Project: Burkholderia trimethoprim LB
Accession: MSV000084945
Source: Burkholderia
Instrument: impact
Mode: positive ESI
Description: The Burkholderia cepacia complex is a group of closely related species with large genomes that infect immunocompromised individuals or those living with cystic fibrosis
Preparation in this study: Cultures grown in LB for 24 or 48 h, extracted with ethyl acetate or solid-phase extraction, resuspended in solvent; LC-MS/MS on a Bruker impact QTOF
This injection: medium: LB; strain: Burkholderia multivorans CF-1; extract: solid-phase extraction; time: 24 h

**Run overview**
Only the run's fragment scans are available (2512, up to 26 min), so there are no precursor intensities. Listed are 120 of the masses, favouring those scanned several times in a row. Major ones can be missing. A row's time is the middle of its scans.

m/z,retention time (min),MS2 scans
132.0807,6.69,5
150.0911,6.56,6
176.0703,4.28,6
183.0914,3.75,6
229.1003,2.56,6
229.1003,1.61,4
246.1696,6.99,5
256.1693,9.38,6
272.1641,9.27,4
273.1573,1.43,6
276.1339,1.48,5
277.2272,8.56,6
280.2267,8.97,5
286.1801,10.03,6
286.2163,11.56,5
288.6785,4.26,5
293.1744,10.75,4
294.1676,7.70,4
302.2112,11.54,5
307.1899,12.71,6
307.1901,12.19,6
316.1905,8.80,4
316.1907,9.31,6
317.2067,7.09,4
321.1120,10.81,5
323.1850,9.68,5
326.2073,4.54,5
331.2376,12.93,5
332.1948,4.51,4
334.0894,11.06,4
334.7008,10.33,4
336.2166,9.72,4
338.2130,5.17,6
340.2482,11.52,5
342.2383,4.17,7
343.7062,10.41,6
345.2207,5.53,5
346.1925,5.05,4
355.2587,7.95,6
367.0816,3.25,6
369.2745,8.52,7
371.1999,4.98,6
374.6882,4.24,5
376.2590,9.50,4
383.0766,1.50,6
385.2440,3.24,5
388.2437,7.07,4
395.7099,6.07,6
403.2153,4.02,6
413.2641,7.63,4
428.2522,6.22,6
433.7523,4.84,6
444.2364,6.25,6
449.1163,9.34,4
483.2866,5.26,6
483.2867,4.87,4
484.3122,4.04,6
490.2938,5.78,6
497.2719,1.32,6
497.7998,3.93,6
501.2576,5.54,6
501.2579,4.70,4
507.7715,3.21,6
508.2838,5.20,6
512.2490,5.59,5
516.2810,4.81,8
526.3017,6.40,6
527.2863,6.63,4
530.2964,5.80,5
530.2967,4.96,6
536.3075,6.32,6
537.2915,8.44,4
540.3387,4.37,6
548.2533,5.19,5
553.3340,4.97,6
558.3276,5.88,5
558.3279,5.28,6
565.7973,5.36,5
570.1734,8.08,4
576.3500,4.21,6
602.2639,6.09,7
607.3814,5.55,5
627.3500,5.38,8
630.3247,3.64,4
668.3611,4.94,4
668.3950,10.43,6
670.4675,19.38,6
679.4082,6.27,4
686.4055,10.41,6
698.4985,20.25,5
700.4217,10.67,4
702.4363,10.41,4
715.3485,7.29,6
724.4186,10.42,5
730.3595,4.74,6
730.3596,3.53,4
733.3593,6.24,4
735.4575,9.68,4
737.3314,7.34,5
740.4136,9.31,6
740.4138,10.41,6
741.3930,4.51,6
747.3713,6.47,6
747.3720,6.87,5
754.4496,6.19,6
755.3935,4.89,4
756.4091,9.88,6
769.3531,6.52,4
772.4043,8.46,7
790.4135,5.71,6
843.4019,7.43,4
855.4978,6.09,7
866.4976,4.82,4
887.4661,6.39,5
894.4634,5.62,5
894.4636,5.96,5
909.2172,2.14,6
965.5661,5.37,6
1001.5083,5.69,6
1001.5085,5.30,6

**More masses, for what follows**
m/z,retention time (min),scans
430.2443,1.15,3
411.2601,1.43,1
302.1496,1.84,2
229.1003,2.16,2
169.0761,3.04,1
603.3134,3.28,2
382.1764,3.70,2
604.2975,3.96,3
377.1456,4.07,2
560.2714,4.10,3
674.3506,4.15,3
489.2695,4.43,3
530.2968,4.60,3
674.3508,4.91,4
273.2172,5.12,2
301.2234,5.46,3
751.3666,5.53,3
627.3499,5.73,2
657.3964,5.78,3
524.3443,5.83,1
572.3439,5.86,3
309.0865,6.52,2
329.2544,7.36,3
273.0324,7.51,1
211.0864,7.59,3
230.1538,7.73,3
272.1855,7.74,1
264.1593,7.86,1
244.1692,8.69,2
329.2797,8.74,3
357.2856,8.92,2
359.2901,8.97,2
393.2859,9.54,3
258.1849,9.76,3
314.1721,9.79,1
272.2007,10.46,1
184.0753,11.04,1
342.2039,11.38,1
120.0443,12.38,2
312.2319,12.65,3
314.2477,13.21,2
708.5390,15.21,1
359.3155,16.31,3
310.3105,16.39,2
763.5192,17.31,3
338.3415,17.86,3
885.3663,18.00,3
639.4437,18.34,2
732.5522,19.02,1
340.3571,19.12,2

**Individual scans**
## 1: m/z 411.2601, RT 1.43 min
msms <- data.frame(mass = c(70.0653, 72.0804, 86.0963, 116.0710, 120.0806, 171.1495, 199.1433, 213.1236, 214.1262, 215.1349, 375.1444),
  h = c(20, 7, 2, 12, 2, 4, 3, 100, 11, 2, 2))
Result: Likely CC(C)C(N)C(=O)NC(C(=O)N1CCCC1C(=O)N1CCCC1C(=O)O)C(C)C or a close isomer (C20H34N4O5, [M+H]+).
Assigned peaks:
213.1236 C10H17N2O3+
171.1495 C9H19N2O+
116.0710 C5H10NO2+
72.0804 C4H10N+
70.0653 C4H8N+

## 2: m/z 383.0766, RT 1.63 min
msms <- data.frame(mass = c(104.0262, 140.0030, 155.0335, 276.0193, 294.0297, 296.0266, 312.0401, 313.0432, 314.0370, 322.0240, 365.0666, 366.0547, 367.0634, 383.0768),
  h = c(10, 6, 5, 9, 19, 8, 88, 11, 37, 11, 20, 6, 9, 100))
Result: [M+H]+ of C14H20Cl2N2O6, probably Bactobolin, CC(N)C(=O)NC1C2C(=C(O)CC(O)C2O)C(=O)OC1(C)C(Cl)Cl.
Candidates for C14H20Cl2N2O6 [M+H]+, with the chance of each:
Bactobolin, CC(N)C(=O)NC1C2C(=C(O)CC(O)C2O)C(=O)OC1(C)C(Cl)Cl 0.71
CC(N)C(=O)NC1C2C(=O)C(=O)C(O)C(O)C2COC1(C)C(Cl)Cl 0.03
not listed 0.26
Assigned peaks:
383.0768 C14H21Cl2N2O6+ (precursor)
365.0666 C14H19Cl2N2O5+ loss of H2O
322.0240 C12H14Cl2NO5+ loss of C2H7NO
312.0401 C11H16Cl2NO5+ (piece *NC1C2C(=C(O)CC(O)C2O)C(=O)OC1(C)C(Cl)Cl)
294.0297 C11H14Cl2NO4+ loss of C3H7NO2
276.0193 C11H12Cl2NO3+
155.0335 C7H7O4+
140.0030 C4H8Cl2N+
104.0262 C4H7ClN+

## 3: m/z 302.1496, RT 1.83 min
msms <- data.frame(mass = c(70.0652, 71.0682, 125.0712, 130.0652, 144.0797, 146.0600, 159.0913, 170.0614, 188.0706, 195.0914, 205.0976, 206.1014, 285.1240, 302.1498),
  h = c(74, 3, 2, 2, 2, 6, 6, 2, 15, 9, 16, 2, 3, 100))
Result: Tentatively prolyltryptophan, O=C(O)C(Cc1c[nH]c2ccccc12)NC(=O)C1CCCN1 or a related isomer (C16H19N3O3, [M+H]+). Likely class: Carboxylic acids and derivatives.
Assigned peaks:
302.1498 C16H20N3O3+ (precursor)
285.1240 C16H17N2O3+ loss of NH3
205.0976 C11H13N2O2+ loss of C5H7NO
195.0914 C13H11N2+
188.0706 C11H10NO2+
159.0913 C10H11N2+
146.0600 C9H8NO+
70.0652 C4H8N+

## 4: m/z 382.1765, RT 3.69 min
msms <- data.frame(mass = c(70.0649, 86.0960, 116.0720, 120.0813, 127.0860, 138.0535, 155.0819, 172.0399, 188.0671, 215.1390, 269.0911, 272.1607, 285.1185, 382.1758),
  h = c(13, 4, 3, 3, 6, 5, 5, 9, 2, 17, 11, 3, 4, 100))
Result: Tentatively Ile-Pro-Met, CCC(C)C(N)C(=O)N1CCCC1C(=O)NC(CCSC)C(=O)O or a related isomer (C16H29N3O4S, [M+Na]+). This ion alone may not settle the call.
Assigned peaks:
382.1758 C16H29N3NaO4S+ (precursor)
272.1607 C12H22N3O4+
215.1390 C10H19N2O3+
155.0819 C7H11N2O2+
127.0860 C6H11N2O+
120.0813 C8H10N+
86.0960 C5H12N+
70.0649 C4H8N+

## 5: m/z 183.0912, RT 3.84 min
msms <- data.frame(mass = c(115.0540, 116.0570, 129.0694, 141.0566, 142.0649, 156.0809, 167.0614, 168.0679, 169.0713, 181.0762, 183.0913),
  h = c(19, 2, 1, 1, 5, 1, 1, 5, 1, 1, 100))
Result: [M+H]+ of C12H10N2: Harman, Cc1nccc2c1[nH]c1ccccc12.
Candidates for C12H10N2 [M+H]+, with the chance of each:
Harman, Cc1nccc2c1[nH]c1ccccc12 0.93
not listed 0.07
Assigned peaks:
183.0913 C12H11N2+ (precursor)
168.0679 C11H8N2+•
156.0809 C11H10N+ loss of HCN
142.0649 C10H8N+ loss of C2H3N
129.0694 C10H9+ loss of C2H2N2
115.0540 C9H7+ loss of C3H4N2

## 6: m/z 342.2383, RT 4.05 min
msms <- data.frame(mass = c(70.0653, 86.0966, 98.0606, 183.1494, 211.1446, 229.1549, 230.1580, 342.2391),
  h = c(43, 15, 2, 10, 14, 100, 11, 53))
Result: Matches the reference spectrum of diprotin A. Formula C17H31N3O4, ion [M+H]+, structure CCC(C)C(N)C(=O)N1CCCC1C(=O)NC(C(=O)O)C(C)CC. Stereochemistry is not determined.
Assigned peaks:
342.2391 C17H32N3O4+ (precursor)
229.1549 C11H21N2O3+
211.1446 C11H19N2O2+
183.1494 C10H19N2O+
98.0606 C5H8NO+
86.0966 C5H12N+
70.0653 C4H8N+

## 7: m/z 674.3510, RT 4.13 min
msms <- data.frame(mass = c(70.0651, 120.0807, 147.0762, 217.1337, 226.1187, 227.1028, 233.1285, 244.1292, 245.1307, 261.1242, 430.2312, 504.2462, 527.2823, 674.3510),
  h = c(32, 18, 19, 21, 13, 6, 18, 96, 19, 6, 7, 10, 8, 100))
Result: Tentatively CC(N)C(=O)NC(C(=O)N1CCCC1C(=O)NC(Cc1ccc(O)cc1)C(=O)N1CCCC1C(=O)NC(CCC(N)=O)C(=O)O)C(C)C or a related isomer (C32H47N7O9, [M+H]+). Likely class: Carboxylic acids and derivatives.
Assigned peaks:
674.3510 C32H48N7O9+ (precursor)
527.2823 C23H39N6O8+
504.2462 C24H34N5O7+
261.1242 C14H17N2O3+
244.1292 C10H18N3O4+
233.1285 C13H17N2O2+
227.1028 C10H15N2O4+
226.1187 C10H16N3O3+
217.1337 C13H17N2O+
147.0762 C5H11N2O3+
120.0807 C8H10N+
70.0651 C4H8N+

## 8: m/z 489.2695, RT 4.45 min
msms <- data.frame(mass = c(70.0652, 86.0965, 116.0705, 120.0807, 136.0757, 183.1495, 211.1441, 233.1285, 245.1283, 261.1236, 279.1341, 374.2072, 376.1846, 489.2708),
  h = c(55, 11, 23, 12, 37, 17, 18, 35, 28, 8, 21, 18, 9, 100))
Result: Tentatively CC(C)CC(N)C(=O)N1CCCC1C(=O)NC(Cc1ccc(O)cc1)C(=O)N1CCCC1C(=O)O or a related isomer (C25H36N4O6, [M+H]+).
Candidates for C25H36N4O6 [M+H]+, with the chance of each:
CC(C)CC(N)C(=O)N1CCCC1C(=O)NC(Cc1ccc(O)cc1)C(=O)N1CCCC1C(=O)O 0.11
not listed 0.89
Assigned peaks:
489.2708 C25H37N4O6+ (precursor)
374.2072 C20H28N3O4+
279.1341 C14H19N2O4+
261.1236 C14H17N2O3+
245.1283 C14H17N2O2+
233.1285 C13H17N2O2+
211.1441 C11H19N2O2+
183.1495 C10H19N2O+
136.0757 C8H10NO+
120.0807 C8H10N+
116.0705 C5H10NO2+
86.0965 C5H12N+
70.0652 C4H8N+

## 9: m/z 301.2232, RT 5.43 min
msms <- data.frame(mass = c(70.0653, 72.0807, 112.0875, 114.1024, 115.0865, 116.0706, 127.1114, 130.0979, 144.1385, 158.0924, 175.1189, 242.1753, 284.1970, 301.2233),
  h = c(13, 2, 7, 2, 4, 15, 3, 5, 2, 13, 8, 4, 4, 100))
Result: C14H28N4O3, [M+H]+, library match (level 2). SMILES CCCCCCCC(=O)NC(CCCN=C(N)N)C(=O)O.
Assigned peaks:
301.2233 C14H29N4O3+ (precursor)
284.1970 C14H26N3O3+ loss of NH3
242.1753 C13H24NO3+ (piece *CCCC(NC(=O)CCCCCCC)C(=O)O)
175.1189 C6H15N4O2+ (piece *NC(CCCN=C(N)N)C(=O)O)
158.0924 C6H12N3O2+ (piece *C(CCCN=C(N)N)C(=O)O)
144.1385 C8H18NO+ (piece *NC(=O)CCCCCCC)
130.0979 C5H12N3O+
127.1114 C8H15O+ (piece *C(=O)CCCCCCC)
116.0706 C5H10NO2+
115.0865 C5H11N2O+
114.1024 C5H12N3+
112.0875 C5H10N3+
72.0807 C4H10N+
70.0653 C4H8N+

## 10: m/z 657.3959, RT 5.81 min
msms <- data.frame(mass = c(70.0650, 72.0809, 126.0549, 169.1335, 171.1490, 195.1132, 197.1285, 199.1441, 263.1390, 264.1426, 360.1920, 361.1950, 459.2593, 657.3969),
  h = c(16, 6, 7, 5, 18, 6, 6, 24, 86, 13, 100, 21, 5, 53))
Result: Likely CC(C)C(N)C(=O)NC(C(=O)NC(C(=O)N1CCCC1C(=O)N1CCCC1C(=O)NC(Cc1ccccc1)C(=O)O)C(C)C)C(C)C or a close isomer (C34H52N6O7, [M+H]+).
Assigned peaks:
657.3969 C34H53N6O7+ (precursor)
459.2593 C24H35N4O5+
360.1920 C19H26N3O4+
263.1390 C14H19N2O3+
199.1441 C10H19N2O2+
197.1285 C10H17N2O2+
195.1132 C10H15N2O2+
171.1490 C9H19N2O+
169.1335 C9H17N2O+
126.0549 C6H8NO2+
72.0809 C4H10N+
70.0650 C4H8N+

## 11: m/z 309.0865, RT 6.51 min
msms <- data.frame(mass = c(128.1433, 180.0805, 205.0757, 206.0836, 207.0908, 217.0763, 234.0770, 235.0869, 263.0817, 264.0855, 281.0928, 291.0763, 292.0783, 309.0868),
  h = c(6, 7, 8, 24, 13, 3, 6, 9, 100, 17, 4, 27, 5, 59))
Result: [M+H]+ of C17H12N2O4, probably Flazin, O=C(O)c1cc2c([nH]c3ccccc32)c(-c2ccc(CO)o2)n1.
Candidates for C17H12N2O4 [M+H]+, with the chance of each:
Flazin, O=C(O)c1cc2c([nH]c3ccccc32)c(-c2ccc(CO)o2)n1 0.80
not listed 0.20
Assigned peaks:
309.0868 C17H13N2O4+ (precursor)
291.0763 C17H11N2O3+ loss of H2O
263.0817 C16H11N2O2+ loss of CH2O2
235.0869 C15H11N2O+ loss of C2H2O3
207.0908 C14H11N2+
206.0836 C14H10N2+•
205.0757 C14H9N2+
180.0805 C13H10N+

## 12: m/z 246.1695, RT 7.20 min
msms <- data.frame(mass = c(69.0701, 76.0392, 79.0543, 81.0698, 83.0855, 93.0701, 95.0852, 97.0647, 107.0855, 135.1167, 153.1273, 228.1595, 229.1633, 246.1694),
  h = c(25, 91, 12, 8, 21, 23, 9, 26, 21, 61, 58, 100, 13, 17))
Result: 3-hydroxydecanoyl glycine, C12H23NO4, [M+H]+, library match (level 2). SMILES CCCCCCCC(O)CC(=O)NCC(=O)O.
Assigned peaks:
246.1694 C12H24NO4+ (precursor)
228.1595 C12H22NO3+ loss of H2O
153.1273 C10H17O+ loss of C2H7NO3
135.1167 C10H15+
107.0855 C8H11+
97.0647 C6H9O+
95.0852 C7H11+
93.0701 C7H9+
83.0855 C6H11+
81.0698 C6H9+
79.0543 C6H7+
76.0392 C2H6NO2+
69.0701 C5H9+

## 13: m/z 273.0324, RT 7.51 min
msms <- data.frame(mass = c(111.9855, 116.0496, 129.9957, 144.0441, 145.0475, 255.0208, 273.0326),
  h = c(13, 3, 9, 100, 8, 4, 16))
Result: [M+H]+ of C13H8N2O3S, probably Indolokine A5, O=C(O)c1csc(C(=O)c2c[nH]c3ccccc23)n1. Likely class: Indoles and derivatives.
Candidates for C13H8N2O3S [M+H]+, with the chance of each:
Indolokine A5, O=C(O)c1csc(C(=O)c2c[nH]c3ccccc23)n1 0.74
1H-indole-3-carbonyl 1,3-thiazole-4-carboxylate, O=C(OC(=O)c1c[nH]c2ccccc12)c1cscn1 0.03
not listed 0.23
Assigned peaks:
273.0326 C13H9N2O3S+ (precursor)
144.0441 C9H6NO+ (piece *C(=O)c1c[nH]c2ccccc12)
129.9957 C4H4NO2S+ (piece *c1nc(C(=O)O)cs1)
111.9855 C4H2NOS+

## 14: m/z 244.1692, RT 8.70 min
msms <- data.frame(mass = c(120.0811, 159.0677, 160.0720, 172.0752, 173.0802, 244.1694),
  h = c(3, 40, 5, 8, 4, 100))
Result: [M+H]+ of C16H21NO: HHQ, CCCCCCCc1cc(=O)c2ccccc2[nH]1.
Candidates for C16H21NO [M+H]+, with the chance of each:
HHQ, CCCCCCCc1cc(=O)c2ccccc2[nH]1 1.00
not listed 0.00
Assigned peaks:
244.1694 C16H22NO+ (precursor)
172.0752 C11H10NO+ (piece *CCc1cc(=O)c2ccccc2[nH]1)
159.0677 C10H9NO+•
120.0811 C8H10N+

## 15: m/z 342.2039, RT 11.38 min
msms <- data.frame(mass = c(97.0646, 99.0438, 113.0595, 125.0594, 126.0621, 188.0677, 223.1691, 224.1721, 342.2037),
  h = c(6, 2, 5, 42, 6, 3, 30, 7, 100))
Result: [M+Na]+ of C19H29NO3; best candidate, uncertain: Phe-C10:0, CCCCCCCCCC(=O)NC(Cc1ccccc1)C(=O)O.
Candidates for C19H29NO3 [M+Na]+, with the chance of each:
Phe-C10:0, CCCCCCCCCC(=O)NC(Cc1ccccc1)C(=O)O 0.62
not listed 0.38
Assigned peaks:
342.2037 C19H29NNaO3+ (precursor)
223.1691 C14H23O2+
188.0677 C9H11NNaO2+
125.0594 C7H9O2+
113.0595 C6H9O2+
99.0438 C5H7O2+
97.0646 C6H9O+

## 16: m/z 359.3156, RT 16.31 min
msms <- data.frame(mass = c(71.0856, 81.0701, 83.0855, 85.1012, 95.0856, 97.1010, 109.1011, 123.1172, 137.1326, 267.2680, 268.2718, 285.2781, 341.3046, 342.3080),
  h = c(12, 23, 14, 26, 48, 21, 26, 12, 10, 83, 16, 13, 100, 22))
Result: Level 3: C21H42O4 | [M+H]+ | MG 18:0 or isomer.
Assigned peaks:
341.3046 C21H41O3+ loss of H2O
285.2781 C18H37O2+ loss of C3H6O2
267.2680 C18H35O+ loss of C3H8O3
137.1326 C10H17+
123.1172 C9H15+
109.1011 C8H13+
97.1010 C7H13+
95.0856 C7H11+
85.1012 C6H13+
83.0855 C6H11+
81.0701 C6H9+
71.0856 C5H11+

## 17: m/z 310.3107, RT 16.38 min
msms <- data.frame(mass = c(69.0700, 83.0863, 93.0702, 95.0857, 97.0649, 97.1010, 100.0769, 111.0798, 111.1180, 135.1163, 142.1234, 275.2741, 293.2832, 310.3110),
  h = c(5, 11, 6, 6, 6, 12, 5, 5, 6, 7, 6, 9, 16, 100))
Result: Likely the lipid FA 20:1 amide (C20H39NO, [M+H]+).
Assigned peaks:
310.3110 C20H40NO+ (precursor)
293.2832 C20H37O+ loss of NH3
275.2741 C20H35+ loss of H2O + NH3
142.1234 C8H16NO+
135.1163 C10H15+
111.0798 C7H11O+
97.1010 C7H13+
97.0649 C6H9O+
95.0857 C7H11+
93.0702 C7H9+
83.0863 C6H11+
69.0700 C5H9+

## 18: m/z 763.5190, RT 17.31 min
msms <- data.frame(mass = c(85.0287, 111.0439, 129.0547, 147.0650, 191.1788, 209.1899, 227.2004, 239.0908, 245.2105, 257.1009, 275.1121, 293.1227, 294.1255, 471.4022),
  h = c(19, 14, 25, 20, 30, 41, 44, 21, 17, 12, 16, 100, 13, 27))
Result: Tentatively CCCCCCCCCCCC(CC(=O)O)OC(=O)CC(CCCCCCCCCCC)OC1OC(C)C(O)C(O)C1OC1OC(C)C(O)C(O)C1O or a related isomer (C40H74O13, [M+H]+).
Assigned peaks:
293.1227 C12H21O8+
275.1121 C12H19O7+
257.1009 C12H17O6+
245.2105 C14H29O3+
239.0908 C12H15O5+
227.2004 C14H27O2+
209.1899 C14H25O+
191.1788 C14H23+
147.0650 C6H11O4+
129.0547 C6H9O3+
111.0439 C6H7O2+
85.0287 C4H5O2+

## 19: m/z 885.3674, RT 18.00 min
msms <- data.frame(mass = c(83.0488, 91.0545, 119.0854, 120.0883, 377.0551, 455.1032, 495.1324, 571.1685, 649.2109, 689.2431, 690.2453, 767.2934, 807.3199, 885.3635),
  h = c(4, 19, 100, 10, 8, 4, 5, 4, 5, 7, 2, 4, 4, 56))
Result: [M+H]+ of C53H58O8P2; best candidate, uncertain: CC(C)(c1ccccc1)c1ccc(OP2(=O)OCC3(CO2)COP(=O)(Oc2ccc(C(C)(C)c4ccccc4)cc2C(C)(C)c2ccccc2)OC3)c(C(C)(C)c2ccccc2)c1.
Candidates for C53H58O8P2 [M+H]+, with the chance of each:
CC(C)(c1ccccc1)c1ccc(OP2(=O)OCC3(CO2)COP(=O)(Oc2ccc(C(C)(C)c4ccccc4)cc2C(C)(C)c2ccccc2)OC3)c(C(C)(C)c2ccccc2)c1 0.56
not listed 0.44
Assigned peaks:
885.3635 C53H59O8P2+ (precursor)
807.3199 C47H53O8P2+ loss of C6H6
649.2109 C35H39O8P2+
495.1324 C23H29O8P2+
377.0551 C14H19O8P2+
119.0854 C9H11+
91.0545 C7H7+

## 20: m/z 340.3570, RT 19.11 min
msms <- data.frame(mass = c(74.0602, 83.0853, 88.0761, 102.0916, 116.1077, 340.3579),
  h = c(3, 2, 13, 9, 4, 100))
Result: Tentatively Docosanamide, CCCCCCCCCCCCCCCCCCCCCC(N)=O or a related isomer (C22H45NO, [M+H]+).
Assigned peaks:
340.3579 C22H46NO+ (precursor)
116.1077 C6H14NO+
102.0916 C5H12NO+
88.0761 C4H10NO+
83.0853 C6H11+
74.0602 C3H8NO+

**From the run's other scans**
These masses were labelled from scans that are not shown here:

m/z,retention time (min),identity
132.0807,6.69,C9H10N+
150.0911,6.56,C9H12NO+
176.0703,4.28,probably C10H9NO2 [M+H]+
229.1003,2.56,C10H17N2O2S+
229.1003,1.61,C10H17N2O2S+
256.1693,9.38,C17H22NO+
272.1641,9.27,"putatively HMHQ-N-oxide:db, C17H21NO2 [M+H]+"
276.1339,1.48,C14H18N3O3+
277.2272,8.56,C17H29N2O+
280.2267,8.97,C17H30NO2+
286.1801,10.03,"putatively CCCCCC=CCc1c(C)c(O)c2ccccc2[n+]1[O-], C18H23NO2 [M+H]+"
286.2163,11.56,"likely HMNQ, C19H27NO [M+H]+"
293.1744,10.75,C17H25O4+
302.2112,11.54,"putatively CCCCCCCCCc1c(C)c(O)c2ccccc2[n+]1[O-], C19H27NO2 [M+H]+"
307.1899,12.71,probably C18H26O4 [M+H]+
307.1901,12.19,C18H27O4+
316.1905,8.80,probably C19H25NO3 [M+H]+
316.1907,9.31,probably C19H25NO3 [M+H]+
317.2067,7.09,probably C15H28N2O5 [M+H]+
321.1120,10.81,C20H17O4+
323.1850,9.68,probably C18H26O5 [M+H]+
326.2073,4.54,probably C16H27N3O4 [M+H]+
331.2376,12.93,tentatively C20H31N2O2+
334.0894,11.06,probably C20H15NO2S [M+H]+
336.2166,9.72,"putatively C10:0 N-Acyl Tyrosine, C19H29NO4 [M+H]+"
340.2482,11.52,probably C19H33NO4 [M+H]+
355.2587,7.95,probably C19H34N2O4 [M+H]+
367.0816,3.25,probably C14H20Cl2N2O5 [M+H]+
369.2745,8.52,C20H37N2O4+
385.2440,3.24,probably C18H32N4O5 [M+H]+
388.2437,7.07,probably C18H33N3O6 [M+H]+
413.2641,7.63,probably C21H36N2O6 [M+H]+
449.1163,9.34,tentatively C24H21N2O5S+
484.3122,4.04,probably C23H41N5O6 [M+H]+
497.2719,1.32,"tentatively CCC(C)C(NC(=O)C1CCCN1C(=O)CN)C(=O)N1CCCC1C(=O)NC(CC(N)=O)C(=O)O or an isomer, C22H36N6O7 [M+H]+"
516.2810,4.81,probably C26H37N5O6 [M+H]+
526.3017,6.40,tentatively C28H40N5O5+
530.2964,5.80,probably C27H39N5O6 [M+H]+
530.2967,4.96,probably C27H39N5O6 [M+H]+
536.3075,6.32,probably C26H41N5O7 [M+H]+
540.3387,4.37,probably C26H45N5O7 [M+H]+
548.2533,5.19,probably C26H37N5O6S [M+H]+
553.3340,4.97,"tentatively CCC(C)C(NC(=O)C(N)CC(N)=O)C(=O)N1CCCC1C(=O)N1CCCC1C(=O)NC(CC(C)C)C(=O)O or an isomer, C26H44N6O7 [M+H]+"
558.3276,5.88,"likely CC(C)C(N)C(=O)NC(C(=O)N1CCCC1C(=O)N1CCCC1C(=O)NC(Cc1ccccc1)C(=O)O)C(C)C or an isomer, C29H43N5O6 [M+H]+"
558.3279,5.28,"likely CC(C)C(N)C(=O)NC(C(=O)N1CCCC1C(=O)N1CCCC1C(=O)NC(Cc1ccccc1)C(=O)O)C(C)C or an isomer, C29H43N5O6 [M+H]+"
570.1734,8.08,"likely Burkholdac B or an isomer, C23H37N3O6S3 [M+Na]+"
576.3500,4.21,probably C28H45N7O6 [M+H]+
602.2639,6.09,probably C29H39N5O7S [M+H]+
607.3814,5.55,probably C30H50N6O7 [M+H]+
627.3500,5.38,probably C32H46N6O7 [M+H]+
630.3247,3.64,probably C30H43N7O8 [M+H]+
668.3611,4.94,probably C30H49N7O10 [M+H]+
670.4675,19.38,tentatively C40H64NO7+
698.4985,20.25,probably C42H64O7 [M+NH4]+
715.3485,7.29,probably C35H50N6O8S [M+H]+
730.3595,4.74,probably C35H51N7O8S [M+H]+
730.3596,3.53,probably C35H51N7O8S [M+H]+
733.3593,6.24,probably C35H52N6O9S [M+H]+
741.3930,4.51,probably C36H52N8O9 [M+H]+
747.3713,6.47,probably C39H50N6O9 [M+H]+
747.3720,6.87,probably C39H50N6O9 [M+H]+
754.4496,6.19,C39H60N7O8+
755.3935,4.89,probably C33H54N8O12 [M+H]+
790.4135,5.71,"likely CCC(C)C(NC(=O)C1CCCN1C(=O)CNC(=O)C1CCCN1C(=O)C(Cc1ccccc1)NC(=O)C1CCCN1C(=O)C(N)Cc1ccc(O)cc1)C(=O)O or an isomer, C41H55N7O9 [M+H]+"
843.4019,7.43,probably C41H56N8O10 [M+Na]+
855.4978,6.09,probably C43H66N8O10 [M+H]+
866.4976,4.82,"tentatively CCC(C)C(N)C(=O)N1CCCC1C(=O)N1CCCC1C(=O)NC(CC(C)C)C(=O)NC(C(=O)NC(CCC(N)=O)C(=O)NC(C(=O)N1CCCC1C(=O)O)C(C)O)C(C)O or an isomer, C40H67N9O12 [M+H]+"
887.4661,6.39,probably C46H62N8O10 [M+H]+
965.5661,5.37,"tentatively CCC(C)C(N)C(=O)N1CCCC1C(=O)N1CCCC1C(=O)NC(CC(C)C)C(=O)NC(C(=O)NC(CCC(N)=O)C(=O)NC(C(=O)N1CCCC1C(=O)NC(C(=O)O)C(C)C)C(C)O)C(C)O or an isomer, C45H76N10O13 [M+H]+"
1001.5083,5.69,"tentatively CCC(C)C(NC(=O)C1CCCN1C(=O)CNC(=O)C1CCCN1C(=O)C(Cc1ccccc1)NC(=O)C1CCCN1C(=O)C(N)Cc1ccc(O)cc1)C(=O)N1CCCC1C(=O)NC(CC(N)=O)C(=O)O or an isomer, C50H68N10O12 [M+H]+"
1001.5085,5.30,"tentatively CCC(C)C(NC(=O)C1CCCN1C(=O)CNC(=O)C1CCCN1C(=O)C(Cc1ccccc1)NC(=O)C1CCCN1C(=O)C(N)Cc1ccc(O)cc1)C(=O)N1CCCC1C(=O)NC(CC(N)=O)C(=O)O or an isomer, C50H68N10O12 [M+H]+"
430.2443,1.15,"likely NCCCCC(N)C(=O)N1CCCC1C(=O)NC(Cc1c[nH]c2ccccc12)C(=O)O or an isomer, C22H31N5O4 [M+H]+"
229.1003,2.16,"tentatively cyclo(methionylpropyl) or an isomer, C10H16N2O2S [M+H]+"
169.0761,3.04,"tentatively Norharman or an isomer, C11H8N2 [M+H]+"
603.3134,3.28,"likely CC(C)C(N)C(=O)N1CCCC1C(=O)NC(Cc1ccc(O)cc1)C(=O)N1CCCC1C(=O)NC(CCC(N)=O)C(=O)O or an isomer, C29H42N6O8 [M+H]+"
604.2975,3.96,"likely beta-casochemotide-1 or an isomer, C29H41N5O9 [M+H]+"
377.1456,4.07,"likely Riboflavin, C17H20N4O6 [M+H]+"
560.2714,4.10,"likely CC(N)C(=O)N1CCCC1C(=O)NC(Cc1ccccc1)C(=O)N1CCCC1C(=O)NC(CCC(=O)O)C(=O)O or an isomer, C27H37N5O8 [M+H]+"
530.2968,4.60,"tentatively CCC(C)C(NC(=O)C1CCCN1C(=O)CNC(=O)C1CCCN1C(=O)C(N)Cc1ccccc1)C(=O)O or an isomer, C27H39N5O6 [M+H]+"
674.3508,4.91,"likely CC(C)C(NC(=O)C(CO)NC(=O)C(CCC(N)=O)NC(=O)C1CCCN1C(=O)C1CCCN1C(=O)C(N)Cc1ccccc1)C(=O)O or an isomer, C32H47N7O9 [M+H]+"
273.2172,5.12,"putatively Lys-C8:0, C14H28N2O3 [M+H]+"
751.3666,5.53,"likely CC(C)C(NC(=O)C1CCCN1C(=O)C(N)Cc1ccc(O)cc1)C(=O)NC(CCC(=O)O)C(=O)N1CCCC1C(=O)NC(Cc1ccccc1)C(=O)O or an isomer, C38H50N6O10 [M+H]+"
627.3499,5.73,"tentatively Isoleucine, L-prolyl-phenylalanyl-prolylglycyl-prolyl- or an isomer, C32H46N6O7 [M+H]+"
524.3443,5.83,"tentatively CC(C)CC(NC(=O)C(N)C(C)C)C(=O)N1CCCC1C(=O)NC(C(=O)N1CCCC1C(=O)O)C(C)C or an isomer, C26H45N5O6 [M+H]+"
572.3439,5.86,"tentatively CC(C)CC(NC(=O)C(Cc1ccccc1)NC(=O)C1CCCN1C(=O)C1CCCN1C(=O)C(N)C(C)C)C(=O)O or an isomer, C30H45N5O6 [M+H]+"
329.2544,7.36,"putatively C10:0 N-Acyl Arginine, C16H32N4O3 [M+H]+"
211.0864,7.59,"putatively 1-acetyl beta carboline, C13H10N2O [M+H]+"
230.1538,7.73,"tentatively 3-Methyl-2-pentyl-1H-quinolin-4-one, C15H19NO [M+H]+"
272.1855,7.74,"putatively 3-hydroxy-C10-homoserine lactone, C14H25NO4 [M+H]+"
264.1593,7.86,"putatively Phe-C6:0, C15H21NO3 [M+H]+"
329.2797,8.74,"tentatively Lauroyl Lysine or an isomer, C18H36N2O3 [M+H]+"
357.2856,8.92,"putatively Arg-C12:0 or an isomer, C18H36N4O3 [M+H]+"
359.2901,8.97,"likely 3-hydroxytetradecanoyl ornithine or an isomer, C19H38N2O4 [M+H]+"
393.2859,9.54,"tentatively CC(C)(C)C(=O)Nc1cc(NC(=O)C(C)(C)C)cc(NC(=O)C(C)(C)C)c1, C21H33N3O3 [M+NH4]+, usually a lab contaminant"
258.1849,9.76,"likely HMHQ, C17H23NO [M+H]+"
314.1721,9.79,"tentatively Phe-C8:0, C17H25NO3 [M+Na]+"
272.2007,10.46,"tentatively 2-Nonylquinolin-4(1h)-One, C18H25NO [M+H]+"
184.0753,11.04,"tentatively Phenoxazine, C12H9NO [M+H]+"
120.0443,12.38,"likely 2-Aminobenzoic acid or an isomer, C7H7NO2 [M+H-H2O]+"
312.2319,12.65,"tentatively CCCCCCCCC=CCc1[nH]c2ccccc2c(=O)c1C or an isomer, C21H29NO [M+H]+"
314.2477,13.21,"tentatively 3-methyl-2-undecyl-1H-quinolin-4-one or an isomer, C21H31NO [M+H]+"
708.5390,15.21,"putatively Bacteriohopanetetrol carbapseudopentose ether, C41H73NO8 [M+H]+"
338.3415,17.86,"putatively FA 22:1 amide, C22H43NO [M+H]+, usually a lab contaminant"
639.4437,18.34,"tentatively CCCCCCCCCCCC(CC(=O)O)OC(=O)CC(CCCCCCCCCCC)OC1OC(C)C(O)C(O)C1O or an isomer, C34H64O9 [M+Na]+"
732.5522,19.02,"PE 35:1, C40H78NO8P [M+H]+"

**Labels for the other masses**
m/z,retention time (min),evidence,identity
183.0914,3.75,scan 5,"Harman, C12H10N2 [M+H]+"
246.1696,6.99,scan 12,"putatively 3-hydroxydecanoyl glycine, C12H23NO4 [M+H]+"
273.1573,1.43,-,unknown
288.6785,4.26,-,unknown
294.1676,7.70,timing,probably [M+Na]+ of the molecule that gives 272.1855 (putatively 3-hydroxy-C10-homoserine lactone)
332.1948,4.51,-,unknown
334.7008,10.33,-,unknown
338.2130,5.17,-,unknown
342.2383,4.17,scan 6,"putatively diprotin A or an isomer, C17H31N3O4 [M+H]+"
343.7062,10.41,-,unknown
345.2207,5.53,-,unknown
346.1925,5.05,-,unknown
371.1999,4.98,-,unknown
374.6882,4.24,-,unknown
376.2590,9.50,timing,"probably [M+H]+ of the molecule that gives 393.2859 (C21H33N3O3), usually a lab contaminant"
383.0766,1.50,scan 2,"likely Bactobolin, C14H20Cl2N2O6 [M+H]+"
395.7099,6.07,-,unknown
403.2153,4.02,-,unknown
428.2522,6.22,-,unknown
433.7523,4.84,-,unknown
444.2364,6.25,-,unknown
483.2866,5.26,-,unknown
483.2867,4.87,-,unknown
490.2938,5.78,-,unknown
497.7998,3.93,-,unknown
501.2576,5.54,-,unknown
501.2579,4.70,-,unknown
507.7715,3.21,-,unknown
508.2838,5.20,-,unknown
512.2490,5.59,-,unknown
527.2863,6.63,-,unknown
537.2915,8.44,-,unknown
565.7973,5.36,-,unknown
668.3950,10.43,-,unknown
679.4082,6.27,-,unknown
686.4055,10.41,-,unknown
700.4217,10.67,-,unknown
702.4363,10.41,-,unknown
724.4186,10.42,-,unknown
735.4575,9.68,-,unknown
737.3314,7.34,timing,probably [M+Na]+ of the molecule that gives 715.3485 (C35H50N6O8S)
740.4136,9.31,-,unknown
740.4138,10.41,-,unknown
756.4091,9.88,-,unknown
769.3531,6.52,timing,probably [M+Na]+ of the molecule that gives 747.3713 (C39H50N6O9)
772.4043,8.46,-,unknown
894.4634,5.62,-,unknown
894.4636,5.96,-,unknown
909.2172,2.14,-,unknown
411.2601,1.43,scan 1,"likely CC(C)C(N)C(=O)NC(C(=O)N1CCCC1C(=O)N1CCCC1C(=O)O)C(C)C or an isomer, C20H34N4O5 [M+H]+"
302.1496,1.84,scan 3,"tentatively prolyltryptophan or an isomer, C16H19N3O3 [M+H]+"
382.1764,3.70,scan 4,"tentatively Ile-Pro-Met or an isomer, C16H29N3O4S [M+Na]+"
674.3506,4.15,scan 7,"tentatively CC(N)C(=O)NC(C(=O)N1CCCC1C(=O)NC(Cc1ccc(O)cc1)C(=O)N1CCCC1C(=O)NC(CCC(N)=O)C(=O)O)C(C)C or an isomer, C32H47N7O9 [M+H]+"
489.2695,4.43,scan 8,"tentatively CC(C)CC(N)C(=O)N1CCCC1C(=O)NC(Cc1ccc(O)cc1)C(=O)N1CCCC1C(=O)O or an isomer, C25H36N4O6 [M+H]+"
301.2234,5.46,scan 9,"putatively CCCCCCCC(=O)NC(CCCN=C(N)N)C(=O)O, C14H28N4O3 [M+H]+"
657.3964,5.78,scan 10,"likely CC(C)C(N)C(=O)NC(C(=O)NC(C(=O)N1CCCC1C(=O)N1CCCC1C(=O)NC(Cc1ccccc1)C(=O)O)C(C)C)C(C)C or an isomer, C34H52N6O7 [M+H]+"
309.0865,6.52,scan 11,"likely Flazin, C17H12N2O4 [M+H]+"
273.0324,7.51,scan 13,"likely Indolokine A5, C13H8N2O3S [M+H]+"
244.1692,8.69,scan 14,"HHQ, C16H21NO [M+H]+"
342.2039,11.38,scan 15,"tentatively Phe-C10:0, C19H29NO3 [M+Na]+"
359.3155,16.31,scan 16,"tentatively MG 18:0 or an isomer, C21H42O4 [M+H]+"
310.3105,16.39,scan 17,"likely FA 20:1 amide, C20H39NO [M+H]+, usually a lab contaminant"
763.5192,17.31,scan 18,"tentatively CCCCCCCCCCCC(CC(=O)O)OC(=O)CC(CCCCCCCCCCC)OC1OC(C)C(O)C(O)C1OC1OC(C)C(O)C(O)C1O or an isomer, C40H74O13 [M+H]+"
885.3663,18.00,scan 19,"tentatively CC(C)(c1ccccc1)c1ccc(OP2(=O)OCC3(CO2)COP(=O)(Oc2ccc(C(C)(C)c4ccccc4)cc2C(C)(C)c2ccccc2)OC3)c(C(C)(C)c2ccccc2)c1, C53H58O8P2 [M+H]+, usually a lab contaminant"
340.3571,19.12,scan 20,"tentatively Docosanamide or an isomer, C22H45NO [M+H]+, usually a lab contaminant"

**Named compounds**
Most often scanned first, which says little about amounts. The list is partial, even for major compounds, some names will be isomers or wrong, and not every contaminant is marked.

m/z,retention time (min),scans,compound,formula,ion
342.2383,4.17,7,putatively diprotin A or an isomer,C17H31N3O4,[M+H]+
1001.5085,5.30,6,tentatively CCC(C)C(NC(=O)C1CCCN1C(=O)CNC(=O)C1CCCN1C(=O)C(Cc1ccccc1)NC(=O)C1CCCN1C(=O)C(N)Cc1ccc(O)cc1)C(=O)N1CCCC1C(=O)NC(CC(N)=O)C(=O)O or an isomer,C50H68N10O12,[M+H]+
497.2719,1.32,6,tentatively CCC(C)C(NC(=O)C1CCCN1C(=O)CN)C(=O)N1CCCC1C(=O)NC(CC(N)=O)C(=O)O or an isomer,C22H36N6O7,[M+H]+
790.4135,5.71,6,likely CCC(C)C(NC(=O)C1CCCN1C(=O)CNC(=O)C1CCCN1C(=O)C(Cc1ccccc1)NC(=O)C1CCCN1C(=O)C(N)Cc1ccc(O)cc1)C(=O)O or an isomer,C41H55N7O9,[M+H]+
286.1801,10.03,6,putatively CCCCCC=CCc1c(C)c(O)c2ccccc2[n+]1[O-],C18H23NO2,[M+H]+
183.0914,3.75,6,Harman,C12H10N2,[M+H]+
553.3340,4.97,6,tentatively CCC(C)C(NC(=O)C(N)CC(N)=O)C(=O)N1CCCC1C(=O)N1CCCC1C(=O)NC(CC(C)C)C(=O)O or an isomer,C26H44N6O7,[M+H]+
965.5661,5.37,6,tentatively CCC(C)C(N)C(=O)N1CCCC1C(=O)N1CCCC1C(=O)NC(CC(C)C)C(=O)NC(C(=O)NC(CCC(N)=O)C(=O)NC(C(=O)N1CCCC1C(=O)NC(C(=O)O)C(C)C)C(C)O)C(C)O or an isomer,C45H76N10O13,[M+H]+
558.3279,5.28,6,likely CC(C)C(N)C(=O)NC(C(=O)N1CCCC1C(=O)N1CCCC1C(=O)NC(Cc1ccccc1)C(=O)O)C(C)C or an isomer,C29H43N5O6,[M+H]+
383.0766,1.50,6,likely Bactobolin,C14H20Cl2N2O6,[M+H]+
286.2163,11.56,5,likely HMNQ,C19H27NO,[M+H]+
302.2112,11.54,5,putatively CCCCCCCCCc1c(C)c(O)c2ccccc2[n+]1[O-],C19H27NO2,[M+H]+
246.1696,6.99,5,putatively 3-hydroxydecanoyl glycine,C12H23NO4,[M+H]+
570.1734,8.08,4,likely Burkholdac B or an isomer,C23H37N3O6S3,[M+Na]+
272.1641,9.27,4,putatively HMHQ-N-oxide:db,C17H21NO2,[M+H]+
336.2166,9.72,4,putatively C10:0 N-Acyl Tyrosine,C19H29NO4,[M+H]+
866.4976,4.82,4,tentatively CCC(C)C(N)C(=O)N1CCCC1C(=O)N1CCCC1C(=O)NC(CC(C)C)C(=O)NC(C(=O)NC(CCC(N)=O)C(=O)NC(C(=O)N1CCCC1C(=O)O)C(C)O)C(C)O or an isomer,C40H67N9O12,[M+H]+
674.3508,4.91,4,likely CC(C)C(NC(=O)C(CO)NC(=O)C(CCC(N)=O)NC(=O)C1CCCN1C(=O)C1CCCN1C(=O)C(N)Cc1ccccc1)C(=O)O or an isomer,C32H47N7O9,[M+H]+
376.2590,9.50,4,"tentatively CC(C)(C)C(=O)Nc1cc(NC(=O)C(C)(C)C)cc(NC(=O)C(C)(C)C)c1, usually a lab contaminant",C21H33N3O3,probably [M+H]+
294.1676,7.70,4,putatively 3-hydroxy-C10-homoserine lactone,C14H25NO4,probably [M+Na]+
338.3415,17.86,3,"putatively FA 22:1 amide, usually a lab contaminant",C22H43NO,[M+H]+
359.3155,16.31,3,tentatively MG 18:0 or an isomer,C21H42O4,[M+H]+
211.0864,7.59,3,putatively 1-acetyl beta carboline,C13H10N2O,[M+H]+
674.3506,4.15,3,tentatively CC(N)C(=O)NC(C(=O)N1CCCC1C(=O)NC(Cc1ccc(O)cc1)C(=O)N1CCCC1C(=O)NC(CCC(N)=O)C(=O)O)C(C)C or an isomer,C32H47N7O9,[M+H]+
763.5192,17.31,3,tentatively CCCCCCCCCCCC(CC(=O)O)OC(=O)CC(CCCCCCCCCCC)OC1OC(C)C(O)C(O)C1OC1OC(C)C(O)C(O)C1O or an isomer,C40H74O13,[M+H]+
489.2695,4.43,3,tentatively CC(C)CC(N)C(=O)N1CCCC1C(=O)NC(Cc1ccc(O)cc1)C(=O)N1CCCC1C(=O)O or an isomer,C25H36N4O6,[M+H]+
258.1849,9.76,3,likely HMHQ,C17H23NO,[M+H]+
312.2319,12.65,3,tentatively CCCCCCCCC=CCc1[nH]c2ccccc2c(=O)c1C or an isomer,C21H29NO,[M+H]+
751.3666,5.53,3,likely CC(C)C(NC(=O)C1CCCN1C(=O)C(N)Cc1ccc(O)cc1)C(=O)NC(CCC(=O)O)C(=O)N1CCCC1C(=O)NC(Cc1ccccc1)C(=O)O or an isomer,C38H50N6O10,[M+H]+
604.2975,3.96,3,likely beta-casochemotide-1 or an isomer,C29H41N5O9,[M+H]+
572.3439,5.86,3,tentatively CC(C)CC(NC(=O)C(Cc1ccccc1)NC(=O)C1CCCN1C(=O)C1CCCN1C(=O)C(N)C(C)C)C(=O)O or an isomer,C30H45N5O6,[M+H]+
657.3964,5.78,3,likely CC(C)C(N)C(=O)NC(C(=O)NC(C(=O)N1CCCC1C(=O)N1CCCC1C(=O)NC(Cc1ccccc1)C(=O)O)C(C)C)C(C)C or an isomer,C34H52N6O7,[M+H]+
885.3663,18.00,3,"tentatively CC(C)(c1ccccc1)c1ccc(OP2(=O)OCC3(CO2)COP(=O)(Oc2ccc(C(C)(C)c4ccccc4)cc2C(C)(C)c2ccccc2)OC3)c(C(C)(C)c2ccccc2)c1, usually a lab contaminant",C53H58O8P2,[M+H]+
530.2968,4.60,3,tentatively CCC(C)C(NC(=O)C1CCCN1C(=O)CNC(=O)C1CCCN1C(=O)C(N)Cc1ccccc1)C(=O)O or an isomer,C27H39N5O6,[M+H]+
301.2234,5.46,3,putatively CCCCCCCC(=O)NC(CCCN=C(N)N)C(=O)O,C14H28N4O3,[M+H]+
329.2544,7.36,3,putatively C10:0 N-Acyl Arginine,C16H32N4O3,[M+H]+
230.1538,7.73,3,tentatively 3-Methyl-2-pentyl-1H-quinolin-4-one,C15H19NO,[M+H]+
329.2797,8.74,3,tentatively Lauroyl Lysine or an isomer,C18H36N2O3,[M+H]+
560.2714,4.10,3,likely CC(N)C(=O)N1CCCC1C(=O)NC(Cc1ccccc1)C(=O)N1CCCC1C(=O)NC(CCC(=O)O)C(=O)O or an isomer,C27H37N5O8,[M+H]+
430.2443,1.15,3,likely NCCCCC(N)C(=O)N1CCCC1C(=O)NC(Cc1c[nH]c2ccccc12)C(=O)O or an isomer,C22H31N5O4,[M+H]+
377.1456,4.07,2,likely Riboflavin,C17H20N4O6,[M+H]+
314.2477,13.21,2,tentatively 3-methyl-2-undecyl-1H-quinolin-4-one or an isomer,C21H31NO,[M+H]+
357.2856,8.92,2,putatively Arg-C12:0 or an isomer,C18H36N4O3,[M+H]+
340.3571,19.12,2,"tentatively Docosanamide or an isomer, usually a lab contaminant",C22H45NO,[M+H]+
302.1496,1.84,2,tentatively prolyltryptophan or an isomer,C16H19N3O3,[M+H]+
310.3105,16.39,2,"likely FA 20:1 amide, usually a lab contaminant",C20H39NO,[M+H]+
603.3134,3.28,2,likely CC(C)C(N)C(=O)N1CCCC1C(=O)NC(Cc1ccc(O)cc1)C(=O)N1CCCC1C(=O)NC(CCC(N)=O)C(=O)O or an isomer,C29H42N6O8,[M+H]+
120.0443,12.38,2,likely 2-Aminobenzoic acid or an isomer,C7H7NO2,[M+H-H2O]+
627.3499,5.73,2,"tentatively Isoleucine, L-prolyl-phenylalanyl-prolylglycyl-prolyl- or an isomer",C32H46N6O7,[M+H]+
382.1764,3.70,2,tentatively Ile-Pro-Met or an isomer,C16H29N3O4S,[M+Na]+
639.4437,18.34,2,tentatively CCCCCCCCCCCC(CC(=O)O)OC(=O)CC(CCCCCCCCCCC)OC1OC(C)C(O)C(O)C1O or an isomer,C34H64O9,[M+Na]+
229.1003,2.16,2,tentatively cyclo(methionylpropyl) or an isomer,C10H16N2O2S,[M+H]+
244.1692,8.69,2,HHQ,C16H21NO,[M+H]+
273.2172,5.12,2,putatively Lys-C8:0,C14H28N2O3,[M+H]+
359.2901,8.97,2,likely 3-hydroxytetradecanoyl ornithine or an isomer,C19H38N2O4,[M+H]+
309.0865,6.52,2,likely Flazin,C17H12N2O4,[M+H]+
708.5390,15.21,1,putatively Bacteriohopanetetrol carbapseudopentose ether,C41H73NO8,[M+H]+
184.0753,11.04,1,tentatively Phenoxazine,C12H9NO,[M+H]+
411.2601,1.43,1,likely CC(C)C(N)C(=O)NC(C(=O)N1CCCC1C(=O)N1CCCC1C(=O)O)C(C)C or an isomer,C20H34N4O5,[M+H]+
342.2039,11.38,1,tentatively Phe-C10:0,C19H29NO3,[M+Na]+
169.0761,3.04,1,tentatively Norharman or an isomer,C11H8N2,[M+H]+
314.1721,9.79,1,tentatively Phe-C8:0,C17H25NO3,[M+Na]+
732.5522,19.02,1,PE 35:1,C40H78NO8P,[M+H]+
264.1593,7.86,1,putatively Phe-C6:0,C15H21NO3,[M+H]+
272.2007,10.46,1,tentatively 2-Nonylquinolin-4(1h)-One,C18H25NO,[M+H]+
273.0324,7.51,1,likely Indolokine A5,C13H8N2O3S,[M+H]+
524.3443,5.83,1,tentatively CC(C)CC(NC(=O)C(N)C(C)C)C(=O)N1CCCC1C(=O)NC(C(=O)N1CCCC1C(=O)O)C(C)C or an isomer,C26H45N5O6,[M+H]+